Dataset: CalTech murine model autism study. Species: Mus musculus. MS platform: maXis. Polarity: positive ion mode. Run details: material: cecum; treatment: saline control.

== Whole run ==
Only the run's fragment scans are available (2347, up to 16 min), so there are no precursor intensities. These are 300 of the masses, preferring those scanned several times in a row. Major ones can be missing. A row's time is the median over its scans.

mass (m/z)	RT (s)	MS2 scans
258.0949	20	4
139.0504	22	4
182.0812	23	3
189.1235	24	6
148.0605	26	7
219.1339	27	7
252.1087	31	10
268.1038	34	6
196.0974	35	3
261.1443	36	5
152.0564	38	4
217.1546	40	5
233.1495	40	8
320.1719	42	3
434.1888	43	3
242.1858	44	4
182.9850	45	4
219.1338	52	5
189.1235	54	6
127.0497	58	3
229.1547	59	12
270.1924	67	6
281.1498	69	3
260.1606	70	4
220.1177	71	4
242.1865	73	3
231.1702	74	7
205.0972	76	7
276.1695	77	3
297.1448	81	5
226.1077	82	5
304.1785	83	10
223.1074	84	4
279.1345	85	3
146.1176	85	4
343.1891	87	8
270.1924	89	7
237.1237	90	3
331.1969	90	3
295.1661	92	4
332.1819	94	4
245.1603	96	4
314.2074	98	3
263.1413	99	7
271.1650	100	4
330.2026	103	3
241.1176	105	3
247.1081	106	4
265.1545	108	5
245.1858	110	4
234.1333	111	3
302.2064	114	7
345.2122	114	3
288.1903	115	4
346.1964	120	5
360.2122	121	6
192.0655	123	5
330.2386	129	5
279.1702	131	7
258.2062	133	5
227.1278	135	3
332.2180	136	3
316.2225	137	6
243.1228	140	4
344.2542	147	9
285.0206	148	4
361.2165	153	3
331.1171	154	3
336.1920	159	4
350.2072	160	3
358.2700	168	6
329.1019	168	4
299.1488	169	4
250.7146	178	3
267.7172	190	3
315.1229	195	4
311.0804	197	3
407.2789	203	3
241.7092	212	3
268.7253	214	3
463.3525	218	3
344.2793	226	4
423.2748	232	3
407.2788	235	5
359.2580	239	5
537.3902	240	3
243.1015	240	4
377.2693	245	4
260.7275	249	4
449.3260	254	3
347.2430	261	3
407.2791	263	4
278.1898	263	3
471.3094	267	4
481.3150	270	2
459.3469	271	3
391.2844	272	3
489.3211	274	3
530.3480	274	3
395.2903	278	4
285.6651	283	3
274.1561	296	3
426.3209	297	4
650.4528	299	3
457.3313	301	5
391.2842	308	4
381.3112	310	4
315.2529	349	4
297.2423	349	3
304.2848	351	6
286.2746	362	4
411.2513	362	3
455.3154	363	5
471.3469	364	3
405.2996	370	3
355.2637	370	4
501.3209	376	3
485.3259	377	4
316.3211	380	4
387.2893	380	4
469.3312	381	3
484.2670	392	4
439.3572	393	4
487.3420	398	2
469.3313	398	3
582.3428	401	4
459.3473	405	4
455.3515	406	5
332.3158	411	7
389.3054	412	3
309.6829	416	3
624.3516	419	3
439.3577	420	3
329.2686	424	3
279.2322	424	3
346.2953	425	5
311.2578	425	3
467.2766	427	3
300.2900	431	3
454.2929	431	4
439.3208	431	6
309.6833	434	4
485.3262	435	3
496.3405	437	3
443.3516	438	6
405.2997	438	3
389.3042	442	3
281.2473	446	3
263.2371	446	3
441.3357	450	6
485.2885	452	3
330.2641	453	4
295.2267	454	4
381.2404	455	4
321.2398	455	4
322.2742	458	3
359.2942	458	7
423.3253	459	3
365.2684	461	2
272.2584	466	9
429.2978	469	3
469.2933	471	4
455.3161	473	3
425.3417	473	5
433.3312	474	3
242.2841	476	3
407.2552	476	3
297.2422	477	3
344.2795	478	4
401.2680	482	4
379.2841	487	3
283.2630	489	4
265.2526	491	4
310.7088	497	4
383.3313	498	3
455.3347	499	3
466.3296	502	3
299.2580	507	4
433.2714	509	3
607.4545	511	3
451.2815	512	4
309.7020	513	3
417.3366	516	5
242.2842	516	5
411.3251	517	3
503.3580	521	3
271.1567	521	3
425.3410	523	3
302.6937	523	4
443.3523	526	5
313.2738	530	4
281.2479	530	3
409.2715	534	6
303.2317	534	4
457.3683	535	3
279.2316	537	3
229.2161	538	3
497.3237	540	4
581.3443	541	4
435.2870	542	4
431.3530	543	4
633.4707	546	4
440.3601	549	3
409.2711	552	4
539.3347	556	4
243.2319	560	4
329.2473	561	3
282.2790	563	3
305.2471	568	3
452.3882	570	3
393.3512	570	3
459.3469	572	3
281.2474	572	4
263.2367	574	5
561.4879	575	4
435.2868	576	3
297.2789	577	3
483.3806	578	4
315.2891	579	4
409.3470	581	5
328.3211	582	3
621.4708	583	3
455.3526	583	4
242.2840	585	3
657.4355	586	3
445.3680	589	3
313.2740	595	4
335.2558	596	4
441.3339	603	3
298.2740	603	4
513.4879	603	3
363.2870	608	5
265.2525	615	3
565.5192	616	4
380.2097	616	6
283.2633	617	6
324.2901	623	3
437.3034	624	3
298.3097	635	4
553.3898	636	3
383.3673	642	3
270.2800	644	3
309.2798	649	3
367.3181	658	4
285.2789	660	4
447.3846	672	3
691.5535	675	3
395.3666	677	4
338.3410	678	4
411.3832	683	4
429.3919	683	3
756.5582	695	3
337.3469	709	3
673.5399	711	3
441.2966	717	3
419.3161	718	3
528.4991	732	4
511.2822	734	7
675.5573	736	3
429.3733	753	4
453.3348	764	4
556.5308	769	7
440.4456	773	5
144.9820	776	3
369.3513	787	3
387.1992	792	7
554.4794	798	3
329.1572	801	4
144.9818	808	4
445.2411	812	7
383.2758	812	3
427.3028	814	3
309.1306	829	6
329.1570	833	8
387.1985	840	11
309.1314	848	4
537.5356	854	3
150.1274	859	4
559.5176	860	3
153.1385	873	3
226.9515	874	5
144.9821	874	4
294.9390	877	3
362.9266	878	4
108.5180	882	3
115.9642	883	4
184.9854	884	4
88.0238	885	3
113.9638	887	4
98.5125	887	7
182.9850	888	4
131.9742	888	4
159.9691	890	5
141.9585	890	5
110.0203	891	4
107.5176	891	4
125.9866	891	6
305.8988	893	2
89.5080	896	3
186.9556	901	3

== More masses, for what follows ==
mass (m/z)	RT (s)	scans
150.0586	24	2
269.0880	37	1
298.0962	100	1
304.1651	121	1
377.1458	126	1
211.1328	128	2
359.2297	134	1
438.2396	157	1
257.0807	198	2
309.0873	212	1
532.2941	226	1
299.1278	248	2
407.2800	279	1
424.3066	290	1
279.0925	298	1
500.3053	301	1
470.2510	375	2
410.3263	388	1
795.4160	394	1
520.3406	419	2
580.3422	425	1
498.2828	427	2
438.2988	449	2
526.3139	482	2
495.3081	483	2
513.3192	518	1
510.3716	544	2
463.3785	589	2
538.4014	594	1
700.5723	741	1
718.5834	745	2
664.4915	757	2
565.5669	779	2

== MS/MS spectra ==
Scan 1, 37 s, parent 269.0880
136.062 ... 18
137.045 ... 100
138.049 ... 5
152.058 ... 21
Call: Mass differences fit C5H8O4 to 137.045. [M+H]+ of C10H12N4O5, probably Inosine, O=c1nc[nH]c2c1ncn2C1OC(CO)C(O)C1O.
Candidates for C10H12N4O5 [M+H]+, with the chance of each: Inosine, O=c1nc[nH]c2c1ncn2C1OC(CO)C(O)C1O 88%; none of these 12%

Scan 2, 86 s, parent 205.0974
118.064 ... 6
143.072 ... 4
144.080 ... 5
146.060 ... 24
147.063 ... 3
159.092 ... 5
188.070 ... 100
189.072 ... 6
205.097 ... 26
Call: [M+H]+, C11H12N2O2, NC(Cc1c[nH]c2ccccc12)C(=O)O, Tryptophan [level 2] Ambiguous: O=C(O)CNCc1c[nH]c2ccccc12 fits too.

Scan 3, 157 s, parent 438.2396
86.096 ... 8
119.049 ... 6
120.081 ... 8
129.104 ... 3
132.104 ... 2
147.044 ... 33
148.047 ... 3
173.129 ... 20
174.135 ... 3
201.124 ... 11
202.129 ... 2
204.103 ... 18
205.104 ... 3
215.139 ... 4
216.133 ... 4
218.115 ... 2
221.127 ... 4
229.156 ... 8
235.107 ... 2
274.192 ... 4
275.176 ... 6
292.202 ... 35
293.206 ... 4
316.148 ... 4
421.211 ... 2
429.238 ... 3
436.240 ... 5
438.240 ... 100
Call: [M+H]+ of C25H31N3O4, probably Dicoumaroyl Spermidine, O=C(C=Cc1ccc(O)cc1)NCCCCNCCCNC(=O)C=Cc1ccc(O)cc1.
Candidates for C25H31N3O4 [M+H]+, with the chance of each: Dicoumaroyl Spermidine, O=C(C=Cc1ccc(O)cc1)NCCCCNCCCNC(=O)C=Cc1ccc(O)cc1 71%; O=C1CC(c2ccc(O)cc2)NCCCN(C(=O)C=Cc2ccc(O)cc2)CCCCN1 7%; none of these 22%

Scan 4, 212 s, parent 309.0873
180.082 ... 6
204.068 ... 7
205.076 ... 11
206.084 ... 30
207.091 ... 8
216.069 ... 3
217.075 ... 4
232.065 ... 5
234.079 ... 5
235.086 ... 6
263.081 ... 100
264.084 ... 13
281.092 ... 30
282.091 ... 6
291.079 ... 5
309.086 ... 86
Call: Mass differences fit CO to 281.092. [M+H]+ of C17H12N2O4, probably Flazin, O=C(O)c1cc2c([nH]c3ccccc32)c(-c2ccc(CO)o2)n1.
Candidates for C17H12N2O4 [M+H]+, with the chance of each: Flazin, O=C(O)c1cc2c([nH]c3ccccc32)c(-c2ccc(CO)o2)n1 80%; none of these 20%

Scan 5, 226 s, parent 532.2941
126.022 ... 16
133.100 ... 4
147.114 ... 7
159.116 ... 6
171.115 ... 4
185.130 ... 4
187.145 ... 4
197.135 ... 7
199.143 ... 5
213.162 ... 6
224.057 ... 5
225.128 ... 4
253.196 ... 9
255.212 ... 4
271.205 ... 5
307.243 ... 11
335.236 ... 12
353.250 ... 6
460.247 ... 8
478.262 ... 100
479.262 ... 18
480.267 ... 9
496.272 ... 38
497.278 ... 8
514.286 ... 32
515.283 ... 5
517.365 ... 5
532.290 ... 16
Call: Mass differences fit 2 H2O to 496.272, 3 H2O to 478.262. Tentatively CC(CC(O)C(=O)NCCS(=O)(=O)O)C1CCC2C3C(O)CC4CC(O)CCC4(C)C3CC(O)C12C or a related isomer (C26H45NO8S, [M+H]+).
Candidates for C26H45NO8S [M+H]+, with the chance of each: CC(CC(O)C(=O)NCCS(=O)(=O)O)C1CCC2C3C(O)CC4CC(O)CCC4(C)C3CC(O)C12C 16%; CC(CC(O)C(=O)NCCS(=O)(=O)O)C1CC(O)C2C3C(O)CC4CC(O)CCC4(C)C3CCC12C 3%; none of these 81%

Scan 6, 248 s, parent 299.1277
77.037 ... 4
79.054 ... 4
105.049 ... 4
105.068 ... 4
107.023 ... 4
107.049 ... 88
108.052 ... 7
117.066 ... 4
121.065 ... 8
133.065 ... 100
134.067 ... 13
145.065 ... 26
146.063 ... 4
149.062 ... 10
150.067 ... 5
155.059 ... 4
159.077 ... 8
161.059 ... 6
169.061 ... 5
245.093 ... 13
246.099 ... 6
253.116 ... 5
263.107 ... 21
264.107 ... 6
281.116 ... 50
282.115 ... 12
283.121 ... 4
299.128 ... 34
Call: The precursor loses H2O (water) to 281.116. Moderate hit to Enterolactone, Oc1cccc(CC2C(=O)OCC2Cc2cccc(O)c2)c1; C18H18O4 as [M+H]+. The formula is firmer than the structure.

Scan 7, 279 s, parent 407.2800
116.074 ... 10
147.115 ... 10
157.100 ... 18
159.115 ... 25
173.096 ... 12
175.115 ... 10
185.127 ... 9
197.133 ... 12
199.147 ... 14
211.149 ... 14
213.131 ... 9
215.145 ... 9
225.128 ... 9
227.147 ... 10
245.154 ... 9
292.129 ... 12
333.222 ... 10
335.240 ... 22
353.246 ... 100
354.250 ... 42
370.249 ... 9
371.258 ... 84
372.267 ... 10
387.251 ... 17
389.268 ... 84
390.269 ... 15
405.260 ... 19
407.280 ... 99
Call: Mass differences fit 2 H2O to 371.258. Tentatively 3-Dehydrocholic acid, CC(CCC(=O)O)C1CCC2C3C(O)CC4CC(=O)CCC4(C)C3CC(O)C12C or a related isomer (C24H38O5, [M+H]+).
Candidates for C24H38O5 [M+H]+, with the chance of each: 3-Dehydrocholic acid, CC(CCC(=O)O)C1CCC2C3C(O)CC4CC(=O)CCC4(C)C3CC(O)C12C 14%; none of these 86%

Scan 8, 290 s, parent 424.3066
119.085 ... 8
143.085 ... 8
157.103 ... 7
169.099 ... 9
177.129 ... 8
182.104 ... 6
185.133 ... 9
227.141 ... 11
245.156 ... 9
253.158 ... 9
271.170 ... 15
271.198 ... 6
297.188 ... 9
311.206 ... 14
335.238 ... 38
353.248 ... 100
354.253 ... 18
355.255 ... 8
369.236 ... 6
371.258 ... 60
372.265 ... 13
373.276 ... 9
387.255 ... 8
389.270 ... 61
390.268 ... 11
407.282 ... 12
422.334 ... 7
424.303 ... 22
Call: Mass differences fit H2O + NH3 to 389.270. [M+NH4]+ of C24H38O5; probably 7-Ketodeoxycholic acid, CC(CCC(=O)O)C1CCC2C3C(=O)CC4CC(O)CCC4(C)C3CC(O)C12C or a near isomer. Likely class: Steroids and steroid derivatives.
Candidates for C24H38O5 [M+NH4]+, with the chance of each: 7-Ketodeoxycholic acid, CC(CCC(=O)O)C1CCC2C3C(=O)CC4CC(O)CCC4(C)C3CC(O)C12C 44%; none of these 56%

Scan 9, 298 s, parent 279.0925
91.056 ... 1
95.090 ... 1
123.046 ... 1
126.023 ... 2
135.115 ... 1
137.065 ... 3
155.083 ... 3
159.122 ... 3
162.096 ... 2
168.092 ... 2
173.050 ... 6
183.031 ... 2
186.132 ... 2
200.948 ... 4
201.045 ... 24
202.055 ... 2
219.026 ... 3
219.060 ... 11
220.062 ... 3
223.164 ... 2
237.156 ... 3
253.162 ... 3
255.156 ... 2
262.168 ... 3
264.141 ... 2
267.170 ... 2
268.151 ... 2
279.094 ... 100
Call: Mass differences fit C6H6 to 201.045. [M+H]+ of C18H15OP; best candidate, uncertain: Triphenylphosphine oxide, O=P(c1ccccc1)(c1ccccc1)c1ccccc1.

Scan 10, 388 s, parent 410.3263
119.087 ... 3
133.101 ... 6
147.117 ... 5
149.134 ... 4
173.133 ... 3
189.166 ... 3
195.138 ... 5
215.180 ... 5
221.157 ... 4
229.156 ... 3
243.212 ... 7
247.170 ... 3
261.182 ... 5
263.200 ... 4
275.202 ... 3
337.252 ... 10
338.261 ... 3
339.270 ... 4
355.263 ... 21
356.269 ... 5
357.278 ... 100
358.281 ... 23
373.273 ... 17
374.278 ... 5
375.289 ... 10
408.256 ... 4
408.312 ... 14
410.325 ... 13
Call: Mass differences fit H2O + NH3 to 375.289. [M+NH4]+ of C24H40O4; probably ChenoDeoxyCholic acid, CC(CCC(=O)O)C1CCC2C3C(O)CC4CC(O)CCC4(C)C3CCC12C or a near isomer.

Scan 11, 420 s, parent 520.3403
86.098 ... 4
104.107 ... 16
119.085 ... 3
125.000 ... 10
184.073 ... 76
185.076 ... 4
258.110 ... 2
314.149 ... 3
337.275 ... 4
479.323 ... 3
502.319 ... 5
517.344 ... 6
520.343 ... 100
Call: [M+H]+ of LPC 18:2, C26H50NO7P (rule-based lipid annotation).

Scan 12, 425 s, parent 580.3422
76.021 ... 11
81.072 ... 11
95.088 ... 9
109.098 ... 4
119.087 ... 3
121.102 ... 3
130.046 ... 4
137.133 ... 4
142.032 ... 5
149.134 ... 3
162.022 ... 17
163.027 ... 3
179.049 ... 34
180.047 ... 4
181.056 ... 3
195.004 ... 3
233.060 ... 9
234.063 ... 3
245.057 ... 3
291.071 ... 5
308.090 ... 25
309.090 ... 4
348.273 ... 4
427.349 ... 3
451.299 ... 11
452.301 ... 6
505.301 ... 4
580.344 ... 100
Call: Mass differences fit C5H7NO3 to 451.299. Fragment formulas: 452.301 C25H42NO6+, 451.299 C25H43N2O3S+, 162.022 C5H8NO3S+, 76.021 C2H6NS+. Tentatively CC(C)=CCCC(C)=CCCC(C)=CCCC(C)=CCSCC(NC(=O)CCC(N)C(=O)O)C(=O)NCC(=O)O or a related isomer (C30H49N3O6S, [M+H]+).

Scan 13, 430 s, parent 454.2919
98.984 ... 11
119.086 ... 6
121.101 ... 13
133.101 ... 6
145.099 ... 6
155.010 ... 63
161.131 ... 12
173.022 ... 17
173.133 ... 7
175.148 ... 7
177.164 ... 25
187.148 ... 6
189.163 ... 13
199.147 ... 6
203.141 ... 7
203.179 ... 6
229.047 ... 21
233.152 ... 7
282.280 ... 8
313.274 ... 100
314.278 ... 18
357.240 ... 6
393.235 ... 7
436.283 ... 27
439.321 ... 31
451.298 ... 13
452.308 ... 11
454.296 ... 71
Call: [M+H]+ of LPE 16:0, C21H44NO7P (rule-based lipid annotation).

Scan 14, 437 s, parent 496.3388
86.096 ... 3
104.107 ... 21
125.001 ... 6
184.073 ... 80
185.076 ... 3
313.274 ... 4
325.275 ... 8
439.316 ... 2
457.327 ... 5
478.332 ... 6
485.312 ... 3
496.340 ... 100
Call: Fragments are those of a lysophosphatidylcholine. Mass fits LPC 16:0, C24H50NO7P, as [M+H]+.

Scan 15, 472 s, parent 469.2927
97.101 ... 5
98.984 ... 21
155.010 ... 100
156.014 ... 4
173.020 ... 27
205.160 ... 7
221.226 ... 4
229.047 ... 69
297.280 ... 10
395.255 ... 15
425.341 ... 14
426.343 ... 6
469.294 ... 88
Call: [M+H]+ of LPG O-16:1, C22H45O8P.

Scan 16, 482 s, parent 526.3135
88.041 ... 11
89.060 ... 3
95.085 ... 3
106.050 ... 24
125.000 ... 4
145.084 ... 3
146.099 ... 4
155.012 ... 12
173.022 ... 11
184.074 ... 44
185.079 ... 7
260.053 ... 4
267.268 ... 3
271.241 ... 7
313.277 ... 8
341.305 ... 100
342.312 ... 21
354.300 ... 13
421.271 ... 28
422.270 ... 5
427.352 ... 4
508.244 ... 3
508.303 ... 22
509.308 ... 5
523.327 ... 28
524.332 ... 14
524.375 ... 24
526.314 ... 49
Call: Assigned product ions: 508.303 C24H47NO8P+, 421.271 C21H42O6P+, 354.300 C21H40NO3+, 341.305 C21H41O3+, 184.074 C5H15NO4P+, 106.050 C3H8NO3+. [M+H]+ of LPS 18:0, C24H48NO9P.

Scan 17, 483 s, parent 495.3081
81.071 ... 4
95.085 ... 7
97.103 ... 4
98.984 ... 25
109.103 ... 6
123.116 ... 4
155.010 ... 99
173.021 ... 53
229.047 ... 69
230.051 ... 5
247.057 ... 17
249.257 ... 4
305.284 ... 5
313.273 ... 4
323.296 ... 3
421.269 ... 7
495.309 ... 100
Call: Probably LPG O-18:2, C24H47O8P, as [M+H]+.

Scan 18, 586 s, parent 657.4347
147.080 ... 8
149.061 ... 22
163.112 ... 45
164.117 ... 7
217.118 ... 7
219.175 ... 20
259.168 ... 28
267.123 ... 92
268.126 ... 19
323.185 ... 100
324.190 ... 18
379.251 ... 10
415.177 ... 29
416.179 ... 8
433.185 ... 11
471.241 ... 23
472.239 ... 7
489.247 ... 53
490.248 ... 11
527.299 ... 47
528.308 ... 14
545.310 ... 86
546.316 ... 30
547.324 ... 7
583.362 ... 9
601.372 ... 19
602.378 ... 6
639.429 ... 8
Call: Mass differences fit C4H8 to 601.372. [M+H]+ of C39H60O8; best candidate, uncertain: CC(C)(C)c1cc(CCC(=O)OCC(CO)(CO)COC(=O)CCc2cc(C(C)(C)C)c(O)c(C(C)(C)C)c2)cc(C(C)(C)C)c1O.
Candidates for C39H60O8 [M+H]+, with the chance of each: CC(C)(C)c1cc(CCC(=O)OCC(CO)(CO)COC(=O)CCc2cc(C(C)(C)C)c(O)c(C(C)(C)C)c2)cc(C(C)(C)C)c1O 59%; CC(C)(C)c1cc(CCC(=O)OCC(C)(COC(=O)CCc2cc(C(C)(C)C)c(O)c(C(C)(C)C)c2)C(O)O)cc(C(C)(C)C)c1O 4%; none of these 37%

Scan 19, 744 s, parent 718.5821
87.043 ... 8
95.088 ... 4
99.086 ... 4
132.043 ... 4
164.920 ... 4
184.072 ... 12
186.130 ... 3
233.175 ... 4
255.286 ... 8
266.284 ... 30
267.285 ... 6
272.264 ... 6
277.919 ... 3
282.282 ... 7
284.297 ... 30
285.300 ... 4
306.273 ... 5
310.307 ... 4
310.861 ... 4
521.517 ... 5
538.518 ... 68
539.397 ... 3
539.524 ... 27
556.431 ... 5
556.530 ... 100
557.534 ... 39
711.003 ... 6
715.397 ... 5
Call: Mass differences fit C6H10O5 to 556.530, C6H12O6 to 538.518. [M+H]+ of HexCer 34:0;O3, C40H79NO9. This scan alone may not settle the call.

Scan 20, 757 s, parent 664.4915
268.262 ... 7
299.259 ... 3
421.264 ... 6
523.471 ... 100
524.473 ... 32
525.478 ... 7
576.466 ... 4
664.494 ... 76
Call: Lipid: PE 30:0 (C35H70NO8P, [M+H]+).

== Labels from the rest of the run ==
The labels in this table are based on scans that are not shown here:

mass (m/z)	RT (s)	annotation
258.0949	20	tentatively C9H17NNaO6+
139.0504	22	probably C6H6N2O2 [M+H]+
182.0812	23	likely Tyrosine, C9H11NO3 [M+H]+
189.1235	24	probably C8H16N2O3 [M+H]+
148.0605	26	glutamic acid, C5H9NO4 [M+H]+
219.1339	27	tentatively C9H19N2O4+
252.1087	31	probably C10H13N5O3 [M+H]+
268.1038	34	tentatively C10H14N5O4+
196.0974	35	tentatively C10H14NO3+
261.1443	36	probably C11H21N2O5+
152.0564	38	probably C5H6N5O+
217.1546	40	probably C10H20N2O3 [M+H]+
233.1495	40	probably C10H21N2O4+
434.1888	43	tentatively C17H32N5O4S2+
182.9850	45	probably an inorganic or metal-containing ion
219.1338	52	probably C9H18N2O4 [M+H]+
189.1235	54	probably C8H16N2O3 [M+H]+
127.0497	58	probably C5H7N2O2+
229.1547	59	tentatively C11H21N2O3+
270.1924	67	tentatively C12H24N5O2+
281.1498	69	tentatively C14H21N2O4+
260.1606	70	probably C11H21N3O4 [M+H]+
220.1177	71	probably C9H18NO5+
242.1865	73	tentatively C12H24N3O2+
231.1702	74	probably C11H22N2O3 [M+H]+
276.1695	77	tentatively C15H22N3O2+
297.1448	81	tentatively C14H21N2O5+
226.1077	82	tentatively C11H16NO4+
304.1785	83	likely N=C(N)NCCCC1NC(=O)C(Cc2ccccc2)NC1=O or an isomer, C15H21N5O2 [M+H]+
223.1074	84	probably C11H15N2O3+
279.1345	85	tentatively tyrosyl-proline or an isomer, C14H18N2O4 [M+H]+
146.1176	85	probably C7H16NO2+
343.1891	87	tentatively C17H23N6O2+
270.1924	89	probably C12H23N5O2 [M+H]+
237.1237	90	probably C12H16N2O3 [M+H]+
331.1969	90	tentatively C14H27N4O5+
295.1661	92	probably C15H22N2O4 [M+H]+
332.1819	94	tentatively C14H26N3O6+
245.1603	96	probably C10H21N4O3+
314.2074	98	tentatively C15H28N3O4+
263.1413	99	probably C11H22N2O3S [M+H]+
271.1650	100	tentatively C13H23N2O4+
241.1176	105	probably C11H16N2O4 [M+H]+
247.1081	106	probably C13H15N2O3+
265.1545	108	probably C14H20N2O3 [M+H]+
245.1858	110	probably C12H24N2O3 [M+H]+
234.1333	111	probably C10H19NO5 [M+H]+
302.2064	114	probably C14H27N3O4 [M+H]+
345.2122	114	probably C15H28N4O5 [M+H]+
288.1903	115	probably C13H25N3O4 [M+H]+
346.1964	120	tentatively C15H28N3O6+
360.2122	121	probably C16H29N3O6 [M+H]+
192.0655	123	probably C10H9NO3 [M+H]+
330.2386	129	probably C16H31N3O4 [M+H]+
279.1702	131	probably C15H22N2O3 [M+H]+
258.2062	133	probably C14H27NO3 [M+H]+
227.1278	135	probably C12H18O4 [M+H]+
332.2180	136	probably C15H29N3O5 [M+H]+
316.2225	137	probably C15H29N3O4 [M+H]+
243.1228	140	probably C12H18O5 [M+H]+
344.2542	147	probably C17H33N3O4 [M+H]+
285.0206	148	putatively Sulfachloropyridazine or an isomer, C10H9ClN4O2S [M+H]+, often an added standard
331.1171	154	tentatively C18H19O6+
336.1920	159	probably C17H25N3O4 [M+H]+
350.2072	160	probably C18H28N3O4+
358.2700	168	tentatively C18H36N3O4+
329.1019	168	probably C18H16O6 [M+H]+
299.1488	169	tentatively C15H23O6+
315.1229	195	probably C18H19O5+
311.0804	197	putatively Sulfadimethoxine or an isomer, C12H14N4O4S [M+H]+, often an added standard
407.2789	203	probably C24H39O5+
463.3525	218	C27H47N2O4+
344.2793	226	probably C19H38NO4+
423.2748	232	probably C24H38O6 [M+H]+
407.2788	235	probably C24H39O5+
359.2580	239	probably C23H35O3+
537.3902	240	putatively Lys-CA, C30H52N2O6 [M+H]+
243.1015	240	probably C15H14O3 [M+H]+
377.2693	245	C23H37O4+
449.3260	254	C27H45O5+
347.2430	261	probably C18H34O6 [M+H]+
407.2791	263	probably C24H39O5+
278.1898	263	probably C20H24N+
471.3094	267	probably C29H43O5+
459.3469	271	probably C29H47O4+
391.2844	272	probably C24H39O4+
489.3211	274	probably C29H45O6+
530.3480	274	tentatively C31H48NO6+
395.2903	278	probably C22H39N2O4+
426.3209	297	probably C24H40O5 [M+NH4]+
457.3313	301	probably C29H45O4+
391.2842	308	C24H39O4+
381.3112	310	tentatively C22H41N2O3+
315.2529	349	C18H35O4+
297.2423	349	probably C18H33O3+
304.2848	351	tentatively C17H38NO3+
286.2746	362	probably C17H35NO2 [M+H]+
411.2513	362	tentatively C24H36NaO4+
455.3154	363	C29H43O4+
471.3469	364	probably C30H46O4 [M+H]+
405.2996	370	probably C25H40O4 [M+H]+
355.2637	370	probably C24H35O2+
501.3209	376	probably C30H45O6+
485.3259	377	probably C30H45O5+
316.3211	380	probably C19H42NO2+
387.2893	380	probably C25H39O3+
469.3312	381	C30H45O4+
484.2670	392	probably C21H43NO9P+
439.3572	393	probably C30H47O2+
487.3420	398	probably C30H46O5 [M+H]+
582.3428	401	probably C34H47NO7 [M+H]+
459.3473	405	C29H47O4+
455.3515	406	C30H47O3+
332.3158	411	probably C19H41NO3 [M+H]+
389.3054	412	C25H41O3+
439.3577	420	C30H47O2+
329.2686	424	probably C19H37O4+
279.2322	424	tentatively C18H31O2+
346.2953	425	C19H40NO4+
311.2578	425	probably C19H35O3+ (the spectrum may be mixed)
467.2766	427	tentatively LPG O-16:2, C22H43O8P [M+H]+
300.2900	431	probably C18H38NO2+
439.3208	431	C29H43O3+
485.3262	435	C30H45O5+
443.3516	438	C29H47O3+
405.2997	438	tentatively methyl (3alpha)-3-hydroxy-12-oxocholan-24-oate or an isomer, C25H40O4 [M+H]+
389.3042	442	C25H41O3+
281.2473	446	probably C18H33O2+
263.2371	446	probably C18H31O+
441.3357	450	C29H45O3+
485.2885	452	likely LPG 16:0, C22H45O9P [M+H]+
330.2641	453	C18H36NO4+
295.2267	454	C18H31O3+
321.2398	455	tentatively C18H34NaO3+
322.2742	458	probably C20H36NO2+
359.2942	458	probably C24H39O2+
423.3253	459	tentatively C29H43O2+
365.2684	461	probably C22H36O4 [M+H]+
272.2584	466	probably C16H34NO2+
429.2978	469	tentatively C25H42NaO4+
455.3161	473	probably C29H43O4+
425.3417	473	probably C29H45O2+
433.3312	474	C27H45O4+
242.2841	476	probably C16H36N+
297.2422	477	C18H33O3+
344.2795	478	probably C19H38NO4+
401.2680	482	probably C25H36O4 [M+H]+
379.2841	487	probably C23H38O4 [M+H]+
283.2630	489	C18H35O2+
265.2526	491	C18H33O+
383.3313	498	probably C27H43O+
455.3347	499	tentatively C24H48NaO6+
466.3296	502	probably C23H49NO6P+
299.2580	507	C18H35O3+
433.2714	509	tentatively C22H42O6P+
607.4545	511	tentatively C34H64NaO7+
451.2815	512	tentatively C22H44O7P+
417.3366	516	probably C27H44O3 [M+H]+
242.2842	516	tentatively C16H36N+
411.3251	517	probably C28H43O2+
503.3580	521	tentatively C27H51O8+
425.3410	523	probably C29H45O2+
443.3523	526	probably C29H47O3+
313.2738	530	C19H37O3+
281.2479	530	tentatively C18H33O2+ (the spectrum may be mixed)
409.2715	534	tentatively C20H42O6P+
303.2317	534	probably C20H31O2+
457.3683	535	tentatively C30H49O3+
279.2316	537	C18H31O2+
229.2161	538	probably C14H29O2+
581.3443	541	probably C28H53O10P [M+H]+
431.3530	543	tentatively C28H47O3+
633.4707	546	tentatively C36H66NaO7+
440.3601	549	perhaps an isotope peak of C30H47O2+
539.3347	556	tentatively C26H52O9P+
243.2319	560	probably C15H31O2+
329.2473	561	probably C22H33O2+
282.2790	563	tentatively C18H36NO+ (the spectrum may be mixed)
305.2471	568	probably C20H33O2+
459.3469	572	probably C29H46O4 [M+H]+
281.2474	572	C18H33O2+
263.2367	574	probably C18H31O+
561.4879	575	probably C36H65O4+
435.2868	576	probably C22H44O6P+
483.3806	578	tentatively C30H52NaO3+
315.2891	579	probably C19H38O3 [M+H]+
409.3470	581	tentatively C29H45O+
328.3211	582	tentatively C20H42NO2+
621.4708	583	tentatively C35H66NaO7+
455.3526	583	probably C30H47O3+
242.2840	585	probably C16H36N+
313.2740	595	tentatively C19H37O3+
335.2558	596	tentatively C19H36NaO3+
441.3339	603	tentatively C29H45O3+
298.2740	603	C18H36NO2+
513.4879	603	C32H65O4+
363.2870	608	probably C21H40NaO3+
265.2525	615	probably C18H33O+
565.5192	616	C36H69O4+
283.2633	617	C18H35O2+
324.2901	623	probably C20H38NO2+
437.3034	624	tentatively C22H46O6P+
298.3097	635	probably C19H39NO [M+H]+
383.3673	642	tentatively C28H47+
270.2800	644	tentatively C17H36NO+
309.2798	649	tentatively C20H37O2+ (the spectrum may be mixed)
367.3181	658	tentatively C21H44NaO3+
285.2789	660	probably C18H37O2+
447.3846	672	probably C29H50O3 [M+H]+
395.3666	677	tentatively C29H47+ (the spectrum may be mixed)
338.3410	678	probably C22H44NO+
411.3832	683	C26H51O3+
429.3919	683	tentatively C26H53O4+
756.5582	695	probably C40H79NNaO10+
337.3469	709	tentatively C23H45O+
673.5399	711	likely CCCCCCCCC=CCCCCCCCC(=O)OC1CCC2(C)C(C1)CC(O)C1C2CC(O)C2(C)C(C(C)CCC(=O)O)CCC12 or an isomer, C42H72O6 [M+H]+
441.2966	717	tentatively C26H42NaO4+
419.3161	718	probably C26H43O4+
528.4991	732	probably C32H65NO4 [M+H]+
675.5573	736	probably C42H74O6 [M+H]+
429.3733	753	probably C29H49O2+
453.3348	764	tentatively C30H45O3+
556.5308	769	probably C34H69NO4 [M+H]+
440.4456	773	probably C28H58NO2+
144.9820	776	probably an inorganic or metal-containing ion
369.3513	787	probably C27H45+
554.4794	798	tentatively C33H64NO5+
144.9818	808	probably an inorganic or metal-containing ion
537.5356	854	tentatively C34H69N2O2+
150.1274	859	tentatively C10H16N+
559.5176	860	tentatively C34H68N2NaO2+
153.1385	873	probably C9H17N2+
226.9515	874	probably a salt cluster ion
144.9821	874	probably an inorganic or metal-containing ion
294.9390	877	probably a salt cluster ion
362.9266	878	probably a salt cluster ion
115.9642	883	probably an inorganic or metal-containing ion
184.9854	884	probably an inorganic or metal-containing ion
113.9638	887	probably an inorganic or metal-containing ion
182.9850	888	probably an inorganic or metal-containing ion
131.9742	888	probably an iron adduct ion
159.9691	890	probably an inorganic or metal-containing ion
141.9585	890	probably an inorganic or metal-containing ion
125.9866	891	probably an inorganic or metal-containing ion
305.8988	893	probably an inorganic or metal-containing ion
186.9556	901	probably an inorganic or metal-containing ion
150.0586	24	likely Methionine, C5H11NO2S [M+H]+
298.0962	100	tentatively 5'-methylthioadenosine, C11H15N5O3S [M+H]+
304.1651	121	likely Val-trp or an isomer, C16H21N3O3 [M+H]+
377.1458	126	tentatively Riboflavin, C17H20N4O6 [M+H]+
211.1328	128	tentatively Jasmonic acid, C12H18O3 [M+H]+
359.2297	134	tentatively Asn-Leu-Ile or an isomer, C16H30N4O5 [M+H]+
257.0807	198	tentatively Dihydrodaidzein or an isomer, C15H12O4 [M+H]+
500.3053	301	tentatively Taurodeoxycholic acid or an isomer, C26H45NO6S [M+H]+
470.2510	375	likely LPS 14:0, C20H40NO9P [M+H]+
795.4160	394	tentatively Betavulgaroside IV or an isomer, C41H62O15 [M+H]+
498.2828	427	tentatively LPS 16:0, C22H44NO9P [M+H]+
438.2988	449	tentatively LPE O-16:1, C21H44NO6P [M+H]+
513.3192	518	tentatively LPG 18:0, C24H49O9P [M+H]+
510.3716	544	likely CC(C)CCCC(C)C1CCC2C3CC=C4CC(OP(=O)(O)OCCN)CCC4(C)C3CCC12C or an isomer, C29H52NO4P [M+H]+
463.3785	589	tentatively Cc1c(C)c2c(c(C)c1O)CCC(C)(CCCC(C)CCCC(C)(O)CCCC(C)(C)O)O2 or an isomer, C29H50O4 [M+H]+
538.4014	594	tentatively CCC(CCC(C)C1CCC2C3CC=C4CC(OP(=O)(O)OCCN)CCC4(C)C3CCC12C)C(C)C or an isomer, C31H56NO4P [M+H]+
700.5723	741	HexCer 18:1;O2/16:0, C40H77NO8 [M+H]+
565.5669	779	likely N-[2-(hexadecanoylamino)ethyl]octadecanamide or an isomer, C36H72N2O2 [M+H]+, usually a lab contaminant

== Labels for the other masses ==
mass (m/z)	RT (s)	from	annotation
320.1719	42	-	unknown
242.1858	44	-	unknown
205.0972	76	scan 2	putatively Tryptophan or an isomer, C11H12N2O2 [M+H]+
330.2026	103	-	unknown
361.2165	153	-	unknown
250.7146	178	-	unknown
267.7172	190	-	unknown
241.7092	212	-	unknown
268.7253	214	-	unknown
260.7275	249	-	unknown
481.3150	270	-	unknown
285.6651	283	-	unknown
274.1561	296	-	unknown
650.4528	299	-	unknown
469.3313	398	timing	probably [M+H-H2O]+ of the molecule that gives 487.3420 (C30H46O5)
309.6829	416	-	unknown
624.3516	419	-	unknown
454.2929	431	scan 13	LPE 16:0, C21H44NO7P [M+H]+
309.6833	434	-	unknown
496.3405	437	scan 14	LPC 16:0, C24H50NO7P [M+H]+
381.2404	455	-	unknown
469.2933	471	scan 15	LPG O-16:1, C22H45O8P [M+H]+
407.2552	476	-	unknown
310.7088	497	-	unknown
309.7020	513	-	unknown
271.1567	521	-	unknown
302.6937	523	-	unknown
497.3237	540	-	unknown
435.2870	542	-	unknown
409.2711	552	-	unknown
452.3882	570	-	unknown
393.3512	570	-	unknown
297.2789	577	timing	probably [M+H-H2O]+ of the molecule that gives 315.2891 (C19H38O3)
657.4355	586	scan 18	tentatively CC(C)(C)c1cc(CCC(=O)OCC(CO)(CO)COC(=O)CCc2cc(C(C)(C)C)c(O)c(C(C)(C)C)c2)cc(C(C)(C)C)c1O, C39H60O8 [M+H]+, usually a lab contaminant
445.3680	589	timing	probably [M+H-H2O]+ of the molecule that gives 463.3785 (C29H50O4)
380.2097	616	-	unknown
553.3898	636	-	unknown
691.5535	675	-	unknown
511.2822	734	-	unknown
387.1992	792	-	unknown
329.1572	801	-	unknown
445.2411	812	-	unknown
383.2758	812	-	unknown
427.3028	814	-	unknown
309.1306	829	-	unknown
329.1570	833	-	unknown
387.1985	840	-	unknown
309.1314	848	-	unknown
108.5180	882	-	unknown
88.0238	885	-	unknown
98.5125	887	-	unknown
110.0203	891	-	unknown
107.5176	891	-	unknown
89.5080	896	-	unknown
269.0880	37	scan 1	likely Inosine, C10H12N4O5 [M+H]+
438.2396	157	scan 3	likely Dicoumaroyl Spermidine, C25H31N3O4 [M+H]+
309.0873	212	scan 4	likely Flazin, C17H12N2O4 [M+H]+
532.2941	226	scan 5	tentatively CC(CC(O)C(=O)NCCS(=O)(=O)O)C1CCC2C3C(O)CC4CC(O)CCC4(C)C3CC(O)C12C or an isomer, C26H45NO8S [M+H]+
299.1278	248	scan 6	tentatively Enterolactone or an isomer, C18H18O4 [M+H]+
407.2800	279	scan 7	tentatively 3-Dehydrocholic acid or an isomer, C24H38O5 [M+H]+
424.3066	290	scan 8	likely 7-Ketodeoxycholic acid or an isomer, C24H38O5 [M+NH4]+
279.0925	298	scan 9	tentatively Triphenylphosphine oxide, C18H15OP [M+H]+, usually a lab contaminant
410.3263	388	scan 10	likely ChenoDeoxyCholic acid or an isomer, C24H40O4 [M+NH4]+
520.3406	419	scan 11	LPC 18:2, C26H50NO7P [M+H]+
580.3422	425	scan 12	tentatively CC(C)=CCCC(C)=CCCC(C)=CCCC(C)=CCSCC(NC(=O)CCC(N)C(=O)O)C(=O)NCC(=O)O or an isomer, C30H49N3O6S [M+H]+
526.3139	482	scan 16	LPS 18:0, C24H48NO9P [M+H]+
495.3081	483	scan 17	likely LPG O-18:2, C24H47O8P [M+H]+
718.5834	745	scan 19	likely HexCer 34:0;O3, C40H79NO9 [M+H]+
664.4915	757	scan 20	PE 30:0, C35H70NO8P [M+H]+

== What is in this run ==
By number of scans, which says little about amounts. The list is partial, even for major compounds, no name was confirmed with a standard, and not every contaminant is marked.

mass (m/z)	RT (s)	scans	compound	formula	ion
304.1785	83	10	likely N=C(N)NCCCC1NC(=O)C(Cc2ccccc2)NC1=O or an isomer	C15H21N5O2	[M+H]+
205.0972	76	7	putatively Tryptophan or an isomer	C11H12N2O2	[M+H]+
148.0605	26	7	glutamic acid	C5H9NO4	[M+H]+
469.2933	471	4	LPG O-16:1	C22H45O8P	[M+H]+
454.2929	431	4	LPE 16:0	C21H44NO7P	[M+H]+
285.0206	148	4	putatively Sulfachloropyridazine or an isomer, often an added standard	C10H9ClN4O2S	[M+H]+
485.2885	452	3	likely LPG 16:0	C22H45O9P	[M+H]+
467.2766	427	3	tentatively LPG O-16:2	C22H43O8P	[M+H]+
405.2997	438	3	tentatively methyl (3alpha)-3-hydroxy-12-oxocholan-24-oate or an isomer	C25H40O4	[M+H]+
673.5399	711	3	likely CCCCCCCCC=CCCCCCCCC(=O)OC1CCC2(C)C(C1)CC(O)C1C2CC(O)C2(C)C(C(C)CCC(=O)O)CCC12 or an isomer	C42H72O6	[M+H]+
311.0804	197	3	putatively Sulfadimethoxine or an isomer, often an added standard	C12H14N4O4S	[M+H]+
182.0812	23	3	likely Tyrosine	C9H11NO3	[M+H]+
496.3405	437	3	LPC 16:0	C24H50NO7P	[M+H]+
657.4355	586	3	tentatively CC(C)(C)c1cc(CCC(=O)OCC(CO)(CO)COC(=O)CCc2cc(C(C)(C)C)c(O)c(C(C)(C)C)c2)cc(C(C)(C)C)c1O, usually a lab contaminant	C39H60O8	[M+H]+
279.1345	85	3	tentatively tyrosyl-proline or an isomer	C14H18N2O4	[M+H]+
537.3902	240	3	putatively Lys-CA	C30H52N2O6	[M+H]+
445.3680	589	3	tentatively Cc1c(C)c2c(c(C)c1O)CCC(C)(CCCC(C)CCCC(C)(O)CCCC(C)(C)O)O2 or an isomer	C29H50O4	probably [M+H-H2O]+
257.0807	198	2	tentatively Dihydrodaidzein or an isomer	C15H12O4	[M+H]+
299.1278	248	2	tentatively Enterolactone or an isomer	C18H18O4	[M+H]+
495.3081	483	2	likely LPG O-18:2	C24H47O8P	[M+H]+
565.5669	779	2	likely N-[2-(hexadecanoylamino)ethyl]octadecanamide or an isomer, usually a lab contaminant	C36H72N2O2	[M+H]+
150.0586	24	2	likely Methionine	C5H11NO2S	[M+H]+
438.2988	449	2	tentatively LPE O-16:1	C21H44NO6P	[M+H]+
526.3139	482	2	LPS 18:0	C24H48NO9P	[M+H]+
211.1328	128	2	tentatively Jasmonic acid	C12H18O3	[M+H]+
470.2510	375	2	likely LPS 14:0	C20H40NO9P	[M+H]+
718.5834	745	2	likely HexCer 34:0;O3	C40H79NO9	[M+H]+
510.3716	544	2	likely CC(C)CCCC(C)C1CCC2C3CC=C4CC(OP(=O)(O)OCCN)CCC4(C)C3CCC12C or an isomer	C29H52NO4P	[M+H]+
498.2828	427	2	tentatively LPS 16:0	C22H44NO9P	[M+H]+
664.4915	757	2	PE 30:0	C35H70NO8P	[M+H]+
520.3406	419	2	LPC 18:2	C26H50NO7P	[M+H]+
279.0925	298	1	tentatively Triphenylphosphine oxide, usually a lab contaminant	C18H15OP	[M+H]+
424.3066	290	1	likely 7-Ketodeoxycholic acid or an isomer	C24H38O5	[M+NH4]+
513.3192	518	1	tentatively LPG 18:0	C24H49O9P	[M+H]+
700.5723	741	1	HexCer 18:1;O2/16:0	C40H77NO8	[M+H]+
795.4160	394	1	tentatively Betavulgaroside IV or an isomer	C41H62O15	[M+H]+
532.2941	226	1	tentatively CC(CC(O)C(=O)NCCS(=O)(=O)O)C1CCC2C3C(O)CC4CC(O)CCC4(C)C3CC(O)C12C or an isomer	C26H45NO8S	[M+H]+
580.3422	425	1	tentatively CC(C)=CCCC(C)=CCCC(C)=CCCC(C)=CCSCC(NC(=O)CCC(N)C(=O)O)C(=O)NCC(=O)O or an isomer	C30H49N3O6S	[M+H]+
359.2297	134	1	tentatively Asn-Leu-Ile or an isomer	C16H30N4O5	[M+H]+
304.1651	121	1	likely Val-trp or an isomer	C16H21N3O3	[M+H]+
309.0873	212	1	likely Flazin	C17H12N2O4	[M+H]+
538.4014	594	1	tentatively CCC(CCC(C)C1CCC2C3CC=C4CC(OP(=O)(O)OCCN)CCC4(C)C3CCC12C)C(C)C or an isomer	C31H56NO4P	[M+H]+
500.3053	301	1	tentatively Taurodeoxycholic acid or an isomer	C26H45NO6S	[M+H]+
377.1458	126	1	tentatively Riboflavin	C17H20N4O6	[M+H]+
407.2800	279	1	tentatively 3-Dehydrocholic acid or an isomer	C24H38O5	[M+H]+
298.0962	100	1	tentatively 5'-methylthioadenosine	C11H15N5O3S	[M+H]+
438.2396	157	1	likely Dicoumaroyl Spermidine	C25H31N3O4	[M+H]+
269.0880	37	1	likely Inosine	C10H12N4O5	[M+H]+
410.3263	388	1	likely ChenoDeoxyCholic acid or an isomer	C24H40O4	[M+NH4]+